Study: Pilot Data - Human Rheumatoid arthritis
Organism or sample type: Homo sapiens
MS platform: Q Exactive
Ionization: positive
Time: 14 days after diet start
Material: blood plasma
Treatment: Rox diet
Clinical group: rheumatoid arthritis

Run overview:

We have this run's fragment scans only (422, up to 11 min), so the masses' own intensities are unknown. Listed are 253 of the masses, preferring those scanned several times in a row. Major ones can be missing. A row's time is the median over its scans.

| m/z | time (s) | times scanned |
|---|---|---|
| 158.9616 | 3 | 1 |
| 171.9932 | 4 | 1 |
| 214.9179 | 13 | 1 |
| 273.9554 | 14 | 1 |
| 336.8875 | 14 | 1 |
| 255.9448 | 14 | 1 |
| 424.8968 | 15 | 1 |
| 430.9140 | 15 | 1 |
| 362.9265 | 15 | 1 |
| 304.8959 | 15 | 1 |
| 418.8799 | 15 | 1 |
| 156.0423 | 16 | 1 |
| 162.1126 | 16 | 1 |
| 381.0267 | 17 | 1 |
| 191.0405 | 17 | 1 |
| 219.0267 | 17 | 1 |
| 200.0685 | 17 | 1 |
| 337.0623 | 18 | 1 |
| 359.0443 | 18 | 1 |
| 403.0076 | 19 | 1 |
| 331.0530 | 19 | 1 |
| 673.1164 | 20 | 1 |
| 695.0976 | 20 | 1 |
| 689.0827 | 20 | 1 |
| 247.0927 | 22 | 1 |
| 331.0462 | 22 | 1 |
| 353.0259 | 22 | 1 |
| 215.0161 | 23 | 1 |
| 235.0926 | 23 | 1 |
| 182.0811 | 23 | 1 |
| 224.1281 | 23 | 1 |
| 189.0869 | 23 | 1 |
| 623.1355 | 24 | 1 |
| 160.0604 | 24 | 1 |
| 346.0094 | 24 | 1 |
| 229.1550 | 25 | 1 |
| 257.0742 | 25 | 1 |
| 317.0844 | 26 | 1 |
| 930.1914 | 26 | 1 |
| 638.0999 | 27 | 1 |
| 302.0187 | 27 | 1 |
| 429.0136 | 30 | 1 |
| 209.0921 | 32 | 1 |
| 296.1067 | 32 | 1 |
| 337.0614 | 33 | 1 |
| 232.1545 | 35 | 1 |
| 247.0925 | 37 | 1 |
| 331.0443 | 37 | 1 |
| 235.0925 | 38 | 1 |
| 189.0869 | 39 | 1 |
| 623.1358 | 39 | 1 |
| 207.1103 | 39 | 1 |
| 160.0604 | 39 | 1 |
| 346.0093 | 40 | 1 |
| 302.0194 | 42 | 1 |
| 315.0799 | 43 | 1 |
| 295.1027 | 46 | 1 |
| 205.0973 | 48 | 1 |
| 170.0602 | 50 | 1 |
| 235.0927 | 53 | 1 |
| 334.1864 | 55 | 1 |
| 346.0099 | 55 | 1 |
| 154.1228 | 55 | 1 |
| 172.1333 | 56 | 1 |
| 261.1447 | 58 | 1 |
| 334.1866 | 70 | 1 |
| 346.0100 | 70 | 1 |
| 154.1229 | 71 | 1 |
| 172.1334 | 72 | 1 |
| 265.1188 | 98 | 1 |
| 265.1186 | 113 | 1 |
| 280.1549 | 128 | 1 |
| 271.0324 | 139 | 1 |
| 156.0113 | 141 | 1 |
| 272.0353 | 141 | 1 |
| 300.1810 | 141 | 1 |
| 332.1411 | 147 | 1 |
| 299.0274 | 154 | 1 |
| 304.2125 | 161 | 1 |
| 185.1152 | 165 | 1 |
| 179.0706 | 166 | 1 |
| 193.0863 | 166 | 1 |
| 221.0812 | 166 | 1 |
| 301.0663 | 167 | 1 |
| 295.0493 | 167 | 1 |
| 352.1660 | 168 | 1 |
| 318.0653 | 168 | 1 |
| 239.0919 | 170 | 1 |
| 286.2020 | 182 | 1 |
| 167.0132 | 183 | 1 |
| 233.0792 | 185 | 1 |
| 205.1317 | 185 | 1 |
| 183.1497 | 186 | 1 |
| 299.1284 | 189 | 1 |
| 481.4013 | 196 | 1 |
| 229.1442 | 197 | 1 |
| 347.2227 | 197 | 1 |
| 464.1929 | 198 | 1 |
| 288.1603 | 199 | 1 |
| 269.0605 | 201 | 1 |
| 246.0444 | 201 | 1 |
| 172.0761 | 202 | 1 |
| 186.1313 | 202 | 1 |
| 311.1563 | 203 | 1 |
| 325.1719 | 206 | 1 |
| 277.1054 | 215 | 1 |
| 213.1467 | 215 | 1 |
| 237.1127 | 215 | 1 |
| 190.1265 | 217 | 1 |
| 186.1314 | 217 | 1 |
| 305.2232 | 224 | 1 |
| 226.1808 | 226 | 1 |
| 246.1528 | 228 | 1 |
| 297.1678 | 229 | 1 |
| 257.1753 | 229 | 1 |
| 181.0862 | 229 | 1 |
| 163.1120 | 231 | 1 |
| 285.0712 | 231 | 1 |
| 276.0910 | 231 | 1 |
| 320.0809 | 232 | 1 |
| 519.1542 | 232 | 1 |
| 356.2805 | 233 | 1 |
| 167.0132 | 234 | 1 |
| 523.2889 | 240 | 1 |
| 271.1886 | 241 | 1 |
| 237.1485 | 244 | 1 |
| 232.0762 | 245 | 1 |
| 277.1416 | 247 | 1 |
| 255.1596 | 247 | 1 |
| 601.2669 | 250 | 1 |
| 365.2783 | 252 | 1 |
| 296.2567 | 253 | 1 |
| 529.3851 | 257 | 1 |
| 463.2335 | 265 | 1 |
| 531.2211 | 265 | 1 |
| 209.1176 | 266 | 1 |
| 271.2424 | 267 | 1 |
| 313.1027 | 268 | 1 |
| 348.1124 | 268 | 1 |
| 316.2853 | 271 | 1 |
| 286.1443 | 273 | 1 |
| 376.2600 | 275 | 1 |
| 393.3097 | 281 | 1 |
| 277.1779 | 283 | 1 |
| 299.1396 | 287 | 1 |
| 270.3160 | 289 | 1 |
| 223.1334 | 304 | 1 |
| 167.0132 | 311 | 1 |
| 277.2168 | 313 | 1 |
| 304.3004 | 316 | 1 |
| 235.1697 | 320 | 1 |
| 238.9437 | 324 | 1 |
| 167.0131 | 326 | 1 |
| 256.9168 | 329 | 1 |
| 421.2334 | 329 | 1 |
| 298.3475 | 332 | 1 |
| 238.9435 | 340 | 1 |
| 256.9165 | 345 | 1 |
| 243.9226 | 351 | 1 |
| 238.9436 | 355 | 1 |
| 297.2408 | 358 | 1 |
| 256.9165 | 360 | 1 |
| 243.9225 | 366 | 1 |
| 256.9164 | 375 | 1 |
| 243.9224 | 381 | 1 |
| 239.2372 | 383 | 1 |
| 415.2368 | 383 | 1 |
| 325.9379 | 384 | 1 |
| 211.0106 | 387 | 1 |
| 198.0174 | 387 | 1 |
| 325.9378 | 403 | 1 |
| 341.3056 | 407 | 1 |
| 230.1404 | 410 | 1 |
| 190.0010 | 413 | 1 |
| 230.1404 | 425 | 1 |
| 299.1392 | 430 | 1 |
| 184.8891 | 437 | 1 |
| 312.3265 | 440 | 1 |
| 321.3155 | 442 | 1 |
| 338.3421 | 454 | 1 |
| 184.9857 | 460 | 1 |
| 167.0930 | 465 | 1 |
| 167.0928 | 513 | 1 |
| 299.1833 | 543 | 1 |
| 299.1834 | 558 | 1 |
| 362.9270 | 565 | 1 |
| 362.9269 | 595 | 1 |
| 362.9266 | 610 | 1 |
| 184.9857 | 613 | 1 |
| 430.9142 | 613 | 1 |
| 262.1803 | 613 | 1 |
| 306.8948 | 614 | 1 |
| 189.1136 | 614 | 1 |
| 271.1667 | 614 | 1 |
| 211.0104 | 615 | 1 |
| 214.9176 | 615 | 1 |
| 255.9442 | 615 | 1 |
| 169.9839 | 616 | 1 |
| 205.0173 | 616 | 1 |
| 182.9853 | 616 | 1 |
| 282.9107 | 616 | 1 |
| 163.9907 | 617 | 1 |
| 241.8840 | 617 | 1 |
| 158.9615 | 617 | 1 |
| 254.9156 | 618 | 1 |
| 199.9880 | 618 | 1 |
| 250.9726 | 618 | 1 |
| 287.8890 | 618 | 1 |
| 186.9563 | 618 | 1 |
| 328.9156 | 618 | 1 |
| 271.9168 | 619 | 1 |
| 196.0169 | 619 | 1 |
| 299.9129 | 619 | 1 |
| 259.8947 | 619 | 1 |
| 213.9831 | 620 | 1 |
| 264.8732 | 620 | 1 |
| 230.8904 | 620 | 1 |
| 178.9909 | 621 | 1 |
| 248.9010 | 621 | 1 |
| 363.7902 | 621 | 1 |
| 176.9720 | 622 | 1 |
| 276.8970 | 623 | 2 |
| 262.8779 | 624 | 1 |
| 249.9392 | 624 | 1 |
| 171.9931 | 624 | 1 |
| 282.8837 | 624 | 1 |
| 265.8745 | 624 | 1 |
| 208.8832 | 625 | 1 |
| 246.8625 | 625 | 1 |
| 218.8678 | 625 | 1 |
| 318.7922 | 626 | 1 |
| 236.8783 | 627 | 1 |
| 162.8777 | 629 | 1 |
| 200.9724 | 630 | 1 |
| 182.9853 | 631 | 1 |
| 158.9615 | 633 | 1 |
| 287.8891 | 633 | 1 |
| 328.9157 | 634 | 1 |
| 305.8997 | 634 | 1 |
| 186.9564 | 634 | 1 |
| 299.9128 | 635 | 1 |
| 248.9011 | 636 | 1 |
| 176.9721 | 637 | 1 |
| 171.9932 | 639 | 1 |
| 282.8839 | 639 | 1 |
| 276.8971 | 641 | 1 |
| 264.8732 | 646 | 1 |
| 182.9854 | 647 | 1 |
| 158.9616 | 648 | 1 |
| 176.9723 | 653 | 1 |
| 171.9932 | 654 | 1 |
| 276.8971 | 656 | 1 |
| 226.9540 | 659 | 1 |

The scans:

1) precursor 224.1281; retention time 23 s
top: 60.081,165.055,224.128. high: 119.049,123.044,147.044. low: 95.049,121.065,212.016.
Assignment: [M]+ of C12H18NO3, probably tyrosine betaine, C[N+](C)(C)C(Cc1ccc(O)cc1)C(=O)O. Confidence 0.75.
Chance of each structure for C12H18NO3 [M]+:
tyrosine betaine, C[N+](C)(C)C(Cc1ccc(O)cc1)C(=O)O, p=75%
none of these, p=25%
Peak assignments:
60.081 C3H10N+ protonated trimethylamine
119.049 C8H7O+
123.044 C7H7O2+
147.044 C9H7O2+
165.055 C9H9O3+ (piece *C(Cc1ccc(O)cc1)C(=O)O)
224.128 precursor

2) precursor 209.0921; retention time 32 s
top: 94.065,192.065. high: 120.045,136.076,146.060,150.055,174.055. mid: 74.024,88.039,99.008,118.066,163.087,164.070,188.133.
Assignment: [M+H]+ of Kynurenine (C10H12N2O3); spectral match. Nc1ccccc1C(=O)CC(N)C(=O)O.
Peak assignments:
74.024 C2H4NO2+
88.039 C3H6NO2+
94.065 C6H8N+ (piece *c1ccccc1N)
99.008 C4H3O3+
118.066 C8H8N+ loss of C2H5NO3
120.045 C7H6NO+ (piece *C(=O)c1ccccc1N)
136.076 C8H10NO+ (piece *CC(=O)c1ccccc1N)
146.060 C9H8NO+ loss of CH5NO2
150.055 C8H8NO2+ loss of C2H5NO
163.087 C9H11N2O+ loss of CH2O2
164.070 C9H10NO2+ loss of CH3NO
174.055 C10H8NO2+ loss of H2O + NH3
192.065 C10H10NO3+ loss of NH3

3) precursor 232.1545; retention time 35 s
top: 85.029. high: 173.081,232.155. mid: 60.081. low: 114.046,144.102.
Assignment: CAR 4:0, C11H21NO4, [M+H]+; acylcarnitine by its class-specific fragments.
Peak assignments:
60.081 C3H10N+
85.029 C4H5O2+
173.081 C8H13O4+ loss of C3H9N
232.155 precursor

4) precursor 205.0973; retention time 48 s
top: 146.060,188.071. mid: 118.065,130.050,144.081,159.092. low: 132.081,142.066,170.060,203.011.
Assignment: Tryptophan, C11H12N2O2, [M+H]+, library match (level 2). SMILES NC(Cc1c[nH]c2ccccc12)C(=O)O The spectrum does not separate it from O=C(O)CNCc1c[nH]c2ccccc12.
Peak assignments:
118.065 C8H8N+ loss of C3H5NO2
132.081 C9H10N+ loss of C2H3NO2
142.066 C10H8N+ loss of CH5NO2
144.081 C10H10N+ loss of CH3NO2
146.060 C9H8NO+ loss of C2H5NO
159.092 C10H11N2+ loss of CH2O2
170.060 C11H8NO+ loss of H2O + NH3
188.071 C11H10NO2+ loss of NH3

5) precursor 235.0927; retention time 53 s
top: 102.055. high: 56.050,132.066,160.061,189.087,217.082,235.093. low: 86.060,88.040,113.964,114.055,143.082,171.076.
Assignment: [M+H]+ of C8H14N2O6, probably Ethylenediaminetriacetic acid, O=C(O)CNCCN(CC(=O)O)CC(=O)O. Confidence 0.71.
Chance of each structure for C8H14N2O6 [M+H]+:
Ethylenediaminetriacetic acid, O=C(O)CNCCN(CC(=O)O)CC(=O)O, p=71%
none of these, p=29%
Peak assignments:
56.050 C3H6N+
102.055 C4H8NO2+ (piece *CCNCC(=O)O)
132.066 C5H10NO3+
160.061 C6H10NO4+ (piece *CCN(CC(=O)O)CC(=O)O)
189.087 C7H13N2O4+ loss of CH2O2
217.082 C8H13N2O5+ loss of H2O
235.093 precursor

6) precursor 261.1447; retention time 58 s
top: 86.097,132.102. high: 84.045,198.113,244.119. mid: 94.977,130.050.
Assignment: Neutral formula C11H20N2O5 ([M+H]+); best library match gamma-Glutamylleucine, SMILES CC(C)CC(N=C(O)CCC(N)C(=O)O)C(=O)O. A positional isomer or stereoisomer could give the same spectrum.
Peak assignments:
84.045 C4H6NO+
86.097 C5H12N+
130.050 C5H8NO3+
132.102 C6H14NO2+
198.113 C10H16NO3+ loss of CH5NO2
244.119 C11H18NO5+ loss of NH3

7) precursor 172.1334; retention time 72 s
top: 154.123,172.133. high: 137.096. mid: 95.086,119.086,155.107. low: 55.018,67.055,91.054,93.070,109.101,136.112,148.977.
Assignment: C9H17NO2, seen as [M+H]+. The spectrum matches gabapentin, NCC1(CC(=O)O)CCCCC1 (MSI level 2).
Peak assignments:
55.018 C3H3O+
67.055 C5H7+
91.054 C7H7+
93.070 C7H9+
95.086 C7H11+ loss of C2H7NO2
109.101 C8H13+ loss of CH5NO2
119.086 C9H11+ loss of 2 H2O + NH3
136.112 C9H14N+ loss of 2 H2O
137.096 C9H13O+ loss of H2O + NH3
154.123 C9H16NO+ loss of H2O
155.107 C9H15O2+ loss of NH3
172.133 precursor

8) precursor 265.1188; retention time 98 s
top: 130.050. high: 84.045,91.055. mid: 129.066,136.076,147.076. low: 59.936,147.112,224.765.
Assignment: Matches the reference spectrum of Phenylacetylglutamine. Formula C13H16N2O4, ion [M+H]+, structure N=C(O)CCC(N=C(O)Cc1ccccc1)C(=O)O.
Peak assignments:
84.045 C4H6NO+
91.055 C7H7+ benzyl/tropylium
129.066 C5H9N2O2+
130.050 C5H8NO3+ (piece *C(CCC(=N)O)C(=O)O)
136.076 C8H10NO+ (piece *N=C(O)Cc1ccccc1)
147.076 C5H11N2O3+

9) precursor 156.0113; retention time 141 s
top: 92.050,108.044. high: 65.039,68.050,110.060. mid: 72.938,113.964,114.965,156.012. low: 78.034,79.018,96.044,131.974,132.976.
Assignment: [M+H-H2O]+ of C6H7NO3S: Sulfanilic acid, Nc1ccc(S(=O)(=O)O)cc1. Confidence 0.98.
Chance of each structure for C6H7NO3S [M+H-H2O]+:
Sulfanilic acid, Nc1ccc(S(=O)(=O)O)cc1, p=98%
none of these, p=2%
Peak assignments:
65.039 C5H5+ loss of CHNO2S
68.050 C4H6N+ loss of C2O2S
92.050 C6H6N+ (piece *c1ccc(N)cc1)
108.044 C6H6NO+ loss of OS
113.964 C3NO2S+ loss of C3H6
156.012 precursor

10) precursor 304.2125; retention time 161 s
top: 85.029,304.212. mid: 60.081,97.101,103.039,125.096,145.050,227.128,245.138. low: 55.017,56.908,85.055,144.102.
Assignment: [M+H]+ of CAR 8:0;O, C15H29NO5 (rule-based lipid annotation).
Peak assignments:
60.081 C3H10N+
85.029 C4H5O2+
97.101 C7H13+
103.039 C4H7O3+
125.096 C8H13O+
145.050 C6H9O4+
227.128 C12H19O4+
245.138 C12H21O5+ loss of C3H9N
304.212 precursor

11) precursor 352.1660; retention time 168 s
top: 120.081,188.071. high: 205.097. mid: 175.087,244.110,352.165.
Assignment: H-phe-trp-oh, NC(Cc1ccccc1)C(=O)NC(Cc1c[nH]c2ccccc12)C(=O)O or a close isomer (C20H21N3O3, [M+H]+). Confidence 0.99.
Peak assignments:
120.081 C8H10N+
175.087 C10H11N2O+
188.071 C11H10NO2+
205.097 C11H13N2O2+
352.165 precursor

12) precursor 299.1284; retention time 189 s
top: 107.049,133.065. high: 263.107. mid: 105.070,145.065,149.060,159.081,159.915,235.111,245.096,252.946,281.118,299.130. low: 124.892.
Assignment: Level 2: Enterolactone | C18H18O4 | [M+H]+ | O=C1OCC(Cc2cccc(O)c2)C1Cc1cccc(O)c1.
Peak assignments:
105.070 C8H9+
107.049 C7H7O+ (piece *Cc1cccc(O)c1)
133.065 C9H9O+
145.065 C10H9O+
149.060 C9H9O2+
159.081 C11H11O+
235.111 C17H15O+ loss of CH2O2 + H2O
245.096 C18H13O+ loss of 3 H2O
263.107 C18H15O2+ loss of 2 H2O
281.118 C18H17O3+ loss of H2O
299.130 precursor

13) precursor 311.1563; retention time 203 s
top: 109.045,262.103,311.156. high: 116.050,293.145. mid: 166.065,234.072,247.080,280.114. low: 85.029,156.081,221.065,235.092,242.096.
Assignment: C19H19FN2O, [M+H]+: N-desmethyl-citalopram or an isomer (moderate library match). CNCCCC1(c2ccc(F)cc2)OCc2cc(C#N)ccc21.
Peak assignments:
109.045 C7H6F+
156.081 C11H10N+
166.065 C12H8N+
234.072 C16H9FN+
262.103 C18H13FN+
293.145 C19H18FN2+ loss of H2O
311.156 precursor

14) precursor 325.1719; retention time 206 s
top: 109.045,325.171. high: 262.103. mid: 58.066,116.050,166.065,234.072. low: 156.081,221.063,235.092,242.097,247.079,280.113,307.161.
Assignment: Neutral formula C20H21FN2O ([M+H]+); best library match Citalopram, SMILES CN(C)CCCC1(c2ccc(F)cc2)OCc2cc(C#N)ccc21.
Peak assignments:
58.066 C3H8N+ dimethyliminium
109.045 C7H6F+ fluorobenzyl
116.050 C8H6N+
156.081 C11H10N+
235.092 C17H12F+ loss of C3H10N2O
242.097 C15H13FNO+ loss of C5H9N
262.103 C18H13FN+
280.113 C18H15FNO+ loss of C2H7N
307.161 C20H20FN2+ loss of H2O
325.171 precursor

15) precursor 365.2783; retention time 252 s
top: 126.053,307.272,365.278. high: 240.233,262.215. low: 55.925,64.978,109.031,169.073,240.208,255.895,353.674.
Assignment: Lauramidopropyl betaine, CCCCCCCCCCCC(=O)NCCC[N+](C)(C)CC(=O)[O-] or a close isomer (C19H38N2O3, [M+Na]+). Confidence 0.94.
Peak assignments:
126.053 C4H9NNaO2+
240.233 C15H30NO+
262.215 C15H29NNaO+
307.272 C17H36N2NaO+ loss of C2H2O2
365.278 precursor

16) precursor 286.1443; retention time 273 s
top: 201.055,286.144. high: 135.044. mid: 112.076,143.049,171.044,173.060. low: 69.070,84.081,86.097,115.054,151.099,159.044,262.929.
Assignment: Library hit: Piperine; C17H19NO3; [M+H]+; O=C(C=CC=Cc1ccc2c(c1)OCO2)N1CCCCC1.
Peak assignments:
84.081 C5H10N+ tetrahydropyridinium (piperidine type)
86.097 C5H12N+ (piece *N1CCCCC1)
112.076 C6H10NO+ (piece *C(=O)N1CCCCC1)
115.054 C9H7+
135.044 C8H7O2+
143.049 C10H7O+
159.044 C10H7O2+
171.044 C11H7O2+
173.060 C11H9O2+ (piece *C=CC=Cc1ccc2c(c1)OCO2)
201.055 C12H9O3+ (piece *C(=O)C=CC=Cc1ccc2c(c1)OCO2)
286.144 precursor

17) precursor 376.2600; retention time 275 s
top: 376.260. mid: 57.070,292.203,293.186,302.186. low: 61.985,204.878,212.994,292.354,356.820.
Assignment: [M+H]+ of C21H33N3O3, probably CC(C)(C)C(=O)Nc1cc(NC(=O)C(C)(C)C)cc(NC(=O)C(C)(C)C)c1. Confidence 0.71.
Chance of each structure for C21H33N3O3 [M+H]+:
CC(C)(C)C(=O)Nc1cc(NC(=O)C(C)(C)C)cc(NC(=O)C(C)(C)C)c1, p=71%
none of these, p=29%
Peak assignments:
57.070 C4H9+ (piece *C(C)(C)C)
293.186 C16H25N2O3+ loss of C5H9N
302.186 C17H24N3O2+ loss of C4H10O
376.260 precursor

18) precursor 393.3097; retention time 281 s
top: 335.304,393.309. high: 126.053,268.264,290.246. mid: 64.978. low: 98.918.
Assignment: Likely Myristamidopropyl betaine, CCCCCCCCCCCCCC(=O)NCCC[N+](C)(C)CC(=O)[O-] or a close isomer (C21H42N2O3, [M+Na]+). Confidence 0.74.
Peak assignments:
126.053 C4H9NNaO2+
268.264 C17H34NO+
290.246 C17H33NNaO+
335.304 C19H40N2NaO+ loss of C2H2O2
393.309 precursor

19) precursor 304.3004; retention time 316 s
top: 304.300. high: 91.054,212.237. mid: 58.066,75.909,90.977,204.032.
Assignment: Benzododecinium, CCCCCCCCCCCC[N+](C)(C)Cc1ccccc1 or a close isomer (C21H38N, [M]+). Confidence 0.95.
Peak assignments:
58.066 C3H8N+
91.054 C7H7+
212.237 C14H30N+ loss of C7H8
304.300 precursor

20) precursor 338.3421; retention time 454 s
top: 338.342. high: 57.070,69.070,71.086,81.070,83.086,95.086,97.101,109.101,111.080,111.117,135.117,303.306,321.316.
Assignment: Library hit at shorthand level: FA 22:1 amide | C22H43NO | [M+H]+.
Peak assignments:
57.070 C4H9+
69.070 C5H9+
71.086 C5H11+
81.070 C6H9+
83.086 C6H11+
95.086 C7H11+
97.101 C7H13+
109.101 C8H13+
111.080 C7H11O+
111.117 C8H15+
135.117 C10H15+
303.306 C22H39+ loss of H2O + NH3
321.316 C22H41O+ loss of NH3
338.342 precursor

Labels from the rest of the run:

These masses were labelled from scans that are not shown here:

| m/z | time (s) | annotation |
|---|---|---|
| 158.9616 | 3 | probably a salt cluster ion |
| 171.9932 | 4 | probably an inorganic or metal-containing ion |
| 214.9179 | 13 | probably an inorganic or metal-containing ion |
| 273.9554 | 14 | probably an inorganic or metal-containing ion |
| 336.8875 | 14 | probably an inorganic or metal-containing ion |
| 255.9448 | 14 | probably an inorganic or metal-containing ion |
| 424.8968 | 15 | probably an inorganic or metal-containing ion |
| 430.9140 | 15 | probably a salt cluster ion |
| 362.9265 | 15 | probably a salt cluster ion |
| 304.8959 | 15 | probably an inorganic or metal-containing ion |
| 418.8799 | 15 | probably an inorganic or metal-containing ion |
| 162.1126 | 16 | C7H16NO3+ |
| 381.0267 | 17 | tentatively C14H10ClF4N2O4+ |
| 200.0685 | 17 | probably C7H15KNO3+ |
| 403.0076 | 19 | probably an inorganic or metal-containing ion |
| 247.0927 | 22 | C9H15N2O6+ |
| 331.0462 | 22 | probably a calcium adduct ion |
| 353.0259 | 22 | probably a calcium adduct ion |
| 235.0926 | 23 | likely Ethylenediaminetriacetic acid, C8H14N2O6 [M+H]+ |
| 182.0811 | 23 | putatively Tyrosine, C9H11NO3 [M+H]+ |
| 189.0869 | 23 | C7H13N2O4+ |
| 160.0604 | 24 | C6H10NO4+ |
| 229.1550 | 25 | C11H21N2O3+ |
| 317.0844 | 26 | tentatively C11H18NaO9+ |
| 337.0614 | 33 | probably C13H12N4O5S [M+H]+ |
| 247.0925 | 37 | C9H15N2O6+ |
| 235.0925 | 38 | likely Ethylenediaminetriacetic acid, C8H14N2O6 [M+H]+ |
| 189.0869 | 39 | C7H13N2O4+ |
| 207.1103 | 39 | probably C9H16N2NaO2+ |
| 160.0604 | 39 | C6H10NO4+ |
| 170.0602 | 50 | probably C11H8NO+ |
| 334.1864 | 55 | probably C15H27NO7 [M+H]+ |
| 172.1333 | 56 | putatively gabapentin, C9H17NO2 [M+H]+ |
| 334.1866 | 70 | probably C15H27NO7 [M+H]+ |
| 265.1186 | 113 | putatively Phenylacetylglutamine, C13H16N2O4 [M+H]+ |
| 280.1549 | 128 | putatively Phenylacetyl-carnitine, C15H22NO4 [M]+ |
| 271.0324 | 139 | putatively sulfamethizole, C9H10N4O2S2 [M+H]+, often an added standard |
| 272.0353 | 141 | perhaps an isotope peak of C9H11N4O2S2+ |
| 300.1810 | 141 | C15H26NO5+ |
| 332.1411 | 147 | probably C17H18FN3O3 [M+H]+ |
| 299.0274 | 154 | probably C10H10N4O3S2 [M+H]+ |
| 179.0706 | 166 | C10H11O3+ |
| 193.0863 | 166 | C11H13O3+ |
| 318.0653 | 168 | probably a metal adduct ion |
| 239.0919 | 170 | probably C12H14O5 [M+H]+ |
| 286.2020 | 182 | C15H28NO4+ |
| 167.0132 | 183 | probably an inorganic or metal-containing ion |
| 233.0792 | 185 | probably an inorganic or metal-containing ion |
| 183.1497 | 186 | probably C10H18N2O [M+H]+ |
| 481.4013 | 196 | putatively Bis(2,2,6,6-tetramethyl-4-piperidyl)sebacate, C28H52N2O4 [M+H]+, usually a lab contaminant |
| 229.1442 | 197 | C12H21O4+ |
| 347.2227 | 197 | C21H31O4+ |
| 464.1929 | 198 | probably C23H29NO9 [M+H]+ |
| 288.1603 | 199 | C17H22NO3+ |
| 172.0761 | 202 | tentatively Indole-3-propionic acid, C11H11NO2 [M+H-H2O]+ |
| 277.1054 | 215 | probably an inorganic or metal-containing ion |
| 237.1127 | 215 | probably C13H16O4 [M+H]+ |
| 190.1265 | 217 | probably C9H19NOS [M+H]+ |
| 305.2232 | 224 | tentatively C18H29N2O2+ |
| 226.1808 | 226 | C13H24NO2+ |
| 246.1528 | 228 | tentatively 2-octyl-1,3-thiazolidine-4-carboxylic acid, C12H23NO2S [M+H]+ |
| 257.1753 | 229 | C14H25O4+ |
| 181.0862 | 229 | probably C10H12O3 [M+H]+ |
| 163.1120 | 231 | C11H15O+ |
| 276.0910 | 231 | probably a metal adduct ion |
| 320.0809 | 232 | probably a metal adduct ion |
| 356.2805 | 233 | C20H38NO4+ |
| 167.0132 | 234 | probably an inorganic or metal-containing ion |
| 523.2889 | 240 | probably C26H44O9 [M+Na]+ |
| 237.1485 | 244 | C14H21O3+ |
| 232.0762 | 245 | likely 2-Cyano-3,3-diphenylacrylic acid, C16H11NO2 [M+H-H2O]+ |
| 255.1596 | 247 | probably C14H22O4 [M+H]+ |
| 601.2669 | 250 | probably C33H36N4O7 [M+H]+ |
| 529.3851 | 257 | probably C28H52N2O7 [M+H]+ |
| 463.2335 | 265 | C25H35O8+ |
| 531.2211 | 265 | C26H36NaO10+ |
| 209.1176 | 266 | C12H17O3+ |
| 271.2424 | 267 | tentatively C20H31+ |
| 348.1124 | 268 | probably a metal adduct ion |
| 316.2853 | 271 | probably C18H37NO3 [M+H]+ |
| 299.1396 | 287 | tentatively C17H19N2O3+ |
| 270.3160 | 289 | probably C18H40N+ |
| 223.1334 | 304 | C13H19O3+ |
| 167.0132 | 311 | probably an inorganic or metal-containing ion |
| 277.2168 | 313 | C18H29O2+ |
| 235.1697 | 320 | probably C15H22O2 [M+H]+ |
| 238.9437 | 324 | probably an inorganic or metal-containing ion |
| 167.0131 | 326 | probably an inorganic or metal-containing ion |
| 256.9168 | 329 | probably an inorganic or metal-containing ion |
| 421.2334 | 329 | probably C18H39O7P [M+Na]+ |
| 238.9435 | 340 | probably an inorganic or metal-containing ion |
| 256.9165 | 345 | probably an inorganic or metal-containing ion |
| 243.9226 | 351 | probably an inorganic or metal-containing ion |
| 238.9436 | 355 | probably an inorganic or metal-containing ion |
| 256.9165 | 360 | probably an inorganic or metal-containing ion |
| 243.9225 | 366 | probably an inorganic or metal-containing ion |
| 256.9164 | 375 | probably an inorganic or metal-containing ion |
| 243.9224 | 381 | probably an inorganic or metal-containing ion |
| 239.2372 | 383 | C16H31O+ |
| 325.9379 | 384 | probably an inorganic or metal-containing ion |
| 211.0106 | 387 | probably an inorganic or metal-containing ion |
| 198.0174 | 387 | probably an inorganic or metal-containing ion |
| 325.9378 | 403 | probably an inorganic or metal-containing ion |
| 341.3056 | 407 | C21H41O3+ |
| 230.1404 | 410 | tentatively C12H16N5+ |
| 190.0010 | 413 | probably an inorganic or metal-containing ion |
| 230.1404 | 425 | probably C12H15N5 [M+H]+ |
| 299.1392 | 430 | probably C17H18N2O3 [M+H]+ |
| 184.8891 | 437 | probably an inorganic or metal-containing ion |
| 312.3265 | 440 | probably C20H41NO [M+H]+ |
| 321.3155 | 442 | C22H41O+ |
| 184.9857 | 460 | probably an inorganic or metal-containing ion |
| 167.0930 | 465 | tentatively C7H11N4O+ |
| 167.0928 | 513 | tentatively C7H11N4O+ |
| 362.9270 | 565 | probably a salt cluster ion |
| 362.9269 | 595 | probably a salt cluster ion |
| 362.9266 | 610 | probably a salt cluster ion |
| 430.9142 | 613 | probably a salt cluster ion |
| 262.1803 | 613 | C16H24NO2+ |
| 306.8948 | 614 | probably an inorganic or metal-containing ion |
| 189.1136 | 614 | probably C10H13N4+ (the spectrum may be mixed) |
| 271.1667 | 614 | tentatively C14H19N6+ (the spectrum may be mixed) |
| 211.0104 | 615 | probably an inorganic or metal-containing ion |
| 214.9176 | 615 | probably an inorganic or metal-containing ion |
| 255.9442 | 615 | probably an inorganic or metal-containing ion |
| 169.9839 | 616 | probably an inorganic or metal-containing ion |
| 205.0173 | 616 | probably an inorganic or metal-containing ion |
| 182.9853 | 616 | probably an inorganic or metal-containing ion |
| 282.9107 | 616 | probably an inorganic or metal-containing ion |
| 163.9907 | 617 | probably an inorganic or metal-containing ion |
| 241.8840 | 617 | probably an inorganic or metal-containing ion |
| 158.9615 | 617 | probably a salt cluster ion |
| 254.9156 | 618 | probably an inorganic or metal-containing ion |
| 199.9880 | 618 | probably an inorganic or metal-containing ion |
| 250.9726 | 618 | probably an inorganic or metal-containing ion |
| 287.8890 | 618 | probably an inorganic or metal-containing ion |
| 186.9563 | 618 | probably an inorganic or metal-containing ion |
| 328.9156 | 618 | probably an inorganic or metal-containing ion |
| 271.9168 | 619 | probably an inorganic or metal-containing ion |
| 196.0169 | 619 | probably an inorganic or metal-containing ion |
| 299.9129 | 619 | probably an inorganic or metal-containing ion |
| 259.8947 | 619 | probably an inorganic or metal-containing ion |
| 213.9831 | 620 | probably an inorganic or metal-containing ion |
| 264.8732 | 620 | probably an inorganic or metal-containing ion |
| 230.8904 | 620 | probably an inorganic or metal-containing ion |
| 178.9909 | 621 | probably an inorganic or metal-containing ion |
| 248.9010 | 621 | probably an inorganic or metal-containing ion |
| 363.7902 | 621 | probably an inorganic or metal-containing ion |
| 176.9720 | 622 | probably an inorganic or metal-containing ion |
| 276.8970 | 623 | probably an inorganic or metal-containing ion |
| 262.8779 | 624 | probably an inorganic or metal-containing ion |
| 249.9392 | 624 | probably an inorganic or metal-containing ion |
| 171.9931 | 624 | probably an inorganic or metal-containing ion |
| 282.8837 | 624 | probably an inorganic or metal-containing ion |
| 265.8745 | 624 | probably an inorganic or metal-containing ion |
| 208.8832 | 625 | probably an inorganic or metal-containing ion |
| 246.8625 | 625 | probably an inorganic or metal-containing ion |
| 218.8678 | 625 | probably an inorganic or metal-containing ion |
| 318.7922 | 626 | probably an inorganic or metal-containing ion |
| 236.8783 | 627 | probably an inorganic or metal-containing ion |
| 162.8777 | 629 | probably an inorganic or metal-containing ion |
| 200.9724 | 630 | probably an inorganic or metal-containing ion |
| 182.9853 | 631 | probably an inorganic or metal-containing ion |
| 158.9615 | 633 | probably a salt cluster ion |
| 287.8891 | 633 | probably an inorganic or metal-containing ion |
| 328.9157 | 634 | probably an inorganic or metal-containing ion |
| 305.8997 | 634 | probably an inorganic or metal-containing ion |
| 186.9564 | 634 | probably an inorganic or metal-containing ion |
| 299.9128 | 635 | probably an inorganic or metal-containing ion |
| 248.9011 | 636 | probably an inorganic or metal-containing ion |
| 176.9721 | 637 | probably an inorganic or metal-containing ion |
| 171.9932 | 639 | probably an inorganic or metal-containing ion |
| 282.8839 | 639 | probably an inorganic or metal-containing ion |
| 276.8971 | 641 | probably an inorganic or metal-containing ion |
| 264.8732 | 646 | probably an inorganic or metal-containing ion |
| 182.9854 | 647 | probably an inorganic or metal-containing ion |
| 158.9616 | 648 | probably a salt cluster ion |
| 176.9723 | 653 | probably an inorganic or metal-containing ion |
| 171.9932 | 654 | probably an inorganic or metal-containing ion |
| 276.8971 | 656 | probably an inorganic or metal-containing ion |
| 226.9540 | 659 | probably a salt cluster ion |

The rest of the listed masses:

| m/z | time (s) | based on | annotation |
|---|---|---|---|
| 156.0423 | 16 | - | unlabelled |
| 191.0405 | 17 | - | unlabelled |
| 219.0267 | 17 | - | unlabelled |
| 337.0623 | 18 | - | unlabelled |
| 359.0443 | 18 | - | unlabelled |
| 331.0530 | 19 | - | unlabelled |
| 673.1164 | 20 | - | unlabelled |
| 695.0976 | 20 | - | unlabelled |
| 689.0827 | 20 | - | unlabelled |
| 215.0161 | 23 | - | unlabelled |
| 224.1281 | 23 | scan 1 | likely tyrosine betaine, C12H18NO3 [M]+ |
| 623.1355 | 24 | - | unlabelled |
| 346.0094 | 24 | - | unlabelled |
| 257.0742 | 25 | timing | probably [M+Na]+ of the molecule that gives 235.0926 (likely Ethylenediaminetriacetic acid) |
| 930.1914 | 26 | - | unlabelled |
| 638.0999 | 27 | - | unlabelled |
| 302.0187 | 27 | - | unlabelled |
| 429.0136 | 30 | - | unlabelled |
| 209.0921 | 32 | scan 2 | putatively Kynurenine, C10H12N2O3 [M+H]+ |
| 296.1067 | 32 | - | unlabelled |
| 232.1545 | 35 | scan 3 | CAR 4:0, C11H21NO4 [M+H]+ |
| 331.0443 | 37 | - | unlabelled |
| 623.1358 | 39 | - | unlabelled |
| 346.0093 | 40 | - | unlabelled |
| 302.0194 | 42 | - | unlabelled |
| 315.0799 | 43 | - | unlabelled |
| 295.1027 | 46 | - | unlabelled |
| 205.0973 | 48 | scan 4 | putatively Tryptophan or an isomer, C11H12N2O2 [M+H]+ |
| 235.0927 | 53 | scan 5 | likely Ethylenediaminetriacetic acid, C8H14N2O6 [M+H]+ |
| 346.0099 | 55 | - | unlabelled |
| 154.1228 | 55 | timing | probably [M+H-H2O]+ of the molecule that gives 172.1333 (putatively gabapentin) |
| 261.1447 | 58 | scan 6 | putatively gamma-Glutamylleucine or an isomer, C11H20N2O5 [M+H]+ |
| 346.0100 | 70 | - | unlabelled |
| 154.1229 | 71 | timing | probably [M+H-H2O]+ of the molecule that gives 172.1334 (putatively gabapentin) |
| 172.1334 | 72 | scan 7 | putatively gabapentin, C9H17NO2 [M+H]+ |
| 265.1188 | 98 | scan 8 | putatively Phenylacetylglutamine, C13H16N2O4 [M+H]+ |
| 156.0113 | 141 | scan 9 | Sulfanilic acid, C6H7NO3S [M+H-H2O]+, usually a lab contaminant |
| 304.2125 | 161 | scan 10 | CAR 8:0;O, C15H29NO5 [M+H]+ |
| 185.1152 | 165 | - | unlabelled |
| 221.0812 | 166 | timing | probably [M+H-H2O]+ of the molecule that gives 239.0919 (C12H14O5) |
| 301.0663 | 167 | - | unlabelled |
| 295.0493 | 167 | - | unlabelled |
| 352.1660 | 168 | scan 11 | H-phe-trp-oh or an isomer, C20H21N3O3 [M+H]+ |
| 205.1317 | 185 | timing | probably [M+Na]+ of the molecule that gives 183.1497 (C10H18N2O) |
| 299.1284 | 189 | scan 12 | putatively Enterolactone, C18H18O4 [M+H]+ |
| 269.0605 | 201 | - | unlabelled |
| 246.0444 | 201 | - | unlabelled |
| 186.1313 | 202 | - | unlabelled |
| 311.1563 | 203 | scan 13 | tentatively N-desmethyl-citalopram or an isomer, C19H19FN2O [M+H]+ |
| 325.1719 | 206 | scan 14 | putatively Citalopram, C20H21FN2O [M+H]+ |
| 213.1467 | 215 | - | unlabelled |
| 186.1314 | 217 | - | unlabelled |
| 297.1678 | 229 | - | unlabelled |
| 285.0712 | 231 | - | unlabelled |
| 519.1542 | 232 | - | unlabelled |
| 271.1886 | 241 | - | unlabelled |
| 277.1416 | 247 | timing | probably [M+Na]+ of the molecule that gives 255.1596 (C14H22O4) |
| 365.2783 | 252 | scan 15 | Lauramidopropyl betaine or an isomer, C19H38N2O3 [M+Na]+, usually a lab contaminant |
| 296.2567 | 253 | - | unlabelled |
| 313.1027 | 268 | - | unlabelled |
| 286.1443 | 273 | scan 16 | putatively Piperine, C17H19NO3 [M+H]+ |
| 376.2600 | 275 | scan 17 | likely CC(C)(C)C(=O)Nc1cc(NC(=O)C(C)(C)C)cc(NC(=O)C(C)(C)C)c1, C21H33N3O3 [M+H]+, usually a lab contaminant |
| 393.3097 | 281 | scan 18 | likely Myristamidopropyl betaine or an isomer, C21H42N2O3 [M+Na]+, usually a lab contaminant |
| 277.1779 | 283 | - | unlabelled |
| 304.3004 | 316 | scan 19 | Benzododecinium or an isomer, C21H38N [M]+, usually a lab contaminant |
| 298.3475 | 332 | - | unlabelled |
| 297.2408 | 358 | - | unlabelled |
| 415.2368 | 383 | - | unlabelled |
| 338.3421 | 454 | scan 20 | putatively FA 22:1 amide, C22H43NO [M+H]+, usually a lab contaminant |
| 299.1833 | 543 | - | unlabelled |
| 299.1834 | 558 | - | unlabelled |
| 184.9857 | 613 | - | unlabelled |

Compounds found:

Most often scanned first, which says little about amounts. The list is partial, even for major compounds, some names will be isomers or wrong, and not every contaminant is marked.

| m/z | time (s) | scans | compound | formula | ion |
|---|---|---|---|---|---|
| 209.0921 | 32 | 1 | putatively Kynurenine | C10H12N2O3 | [M+H]+ |
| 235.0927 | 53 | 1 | likely Ethylenediaminetriacetic acid | C8H14N2O6 | [M+H]+ |
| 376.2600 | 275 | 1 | likely CC(C)(C)C(=O)Nc1cc(NC(=O)C(C)(C)C)cc(NC(=O)C(C)(C)C)c1, usually a lab contaminant | C21H33N3O3 | [M+H]+ |
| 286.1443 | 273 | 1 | putatively Piperine | C17H19NO3 | [M+H]+ |
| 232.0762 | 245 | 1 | likely 2-Cyano-3,3-diphenylacrylic acid | C16H11NO2 | [M+H-H2O]+ |
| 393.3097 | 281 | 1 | likely Myristamidopropyl betaine or an isomer, usually a lab contaminant | C21H42N2O3 | [M+Na]+ |
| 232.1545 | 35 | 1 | CAR 4:0 | C11H21NO4 | [M+H]+ |
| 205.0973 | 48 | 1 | putatively Tryptophan or an isomer | C11H12N2O2 | [M+H]+ |
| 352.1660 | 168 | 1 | H-phe-trp-oh or an isomer | C20H21N3O3 | [M+H]+ |
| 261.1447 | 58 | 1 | putatively gamma-Glutamylleucine or an isomer | C11H20N2O5 | [M+H]+ |
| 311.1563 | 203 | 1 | tentatively N-desmethyl-citalopram or an isomer | C19H19FN2O | [M+H]+ |
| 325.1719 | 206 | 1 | putatively Citalopram | C20H21FN2O | [M+H]+ |
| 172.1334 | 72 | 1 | putatively gabapentin | C9H17NO2 | [M+H]+ |
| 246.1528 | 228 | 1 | tentatively 2-octyl-1,3-thiazolidine-4-carboxylic acid | C12H23NO2S | [M+H]+ |
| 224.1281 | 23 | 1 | likely tyrosine betaine | C12H18NO3 | [M]+ |
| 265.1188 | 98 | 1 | putatively Phenylacetylglutamine | C13H16N2O4 | [M+H]+ |
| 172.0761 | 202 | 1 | tentatively Indole-3-propionic acid | C11H11NO2 | [M+H-H2O]+ |
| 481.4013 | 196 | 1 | putatively Bis(2,2,6,6-tetramethyl-4-piperidyl)sebacate, usually a lab contaminant | C28H52N2O4 | [M+H]+ |
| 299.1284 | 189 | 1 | putatively Enterolactone | C18H18O4 | [M+H]+ |
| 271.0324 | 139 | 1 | putatively sulfamethizole, often an added standard | C9H10N4O2S2 | [M+H]+ |
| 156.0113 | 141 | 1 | Sulfanilic acid, usually a lab contaminant | C6H7NO3S | [M+H-H2O]+ |
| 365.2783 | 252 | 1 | Lauramidopropyl betaine or an isomer, usually a lab contaminant | C19H38N2O3 | [M+Na]+ |
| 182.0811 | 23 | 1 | putatively Tyrosine | C9H11NO3 | [M+H]+ |
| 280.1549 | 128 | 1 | putatively Phenylacetyl-carnitine | C15H22NO4 | [M]+ |
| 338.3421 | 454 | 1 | putatively FA 22:1 amide, usually a lab contaminant | C22H43NO | [M+H]+ |
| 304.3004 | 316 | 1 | Benzododecinium or an isomer, usually a lab contaminant | C21H38N | [M]+ |
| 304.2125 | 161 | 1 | CAR 8:0;O | C15H29NO5 | [M+H]+ |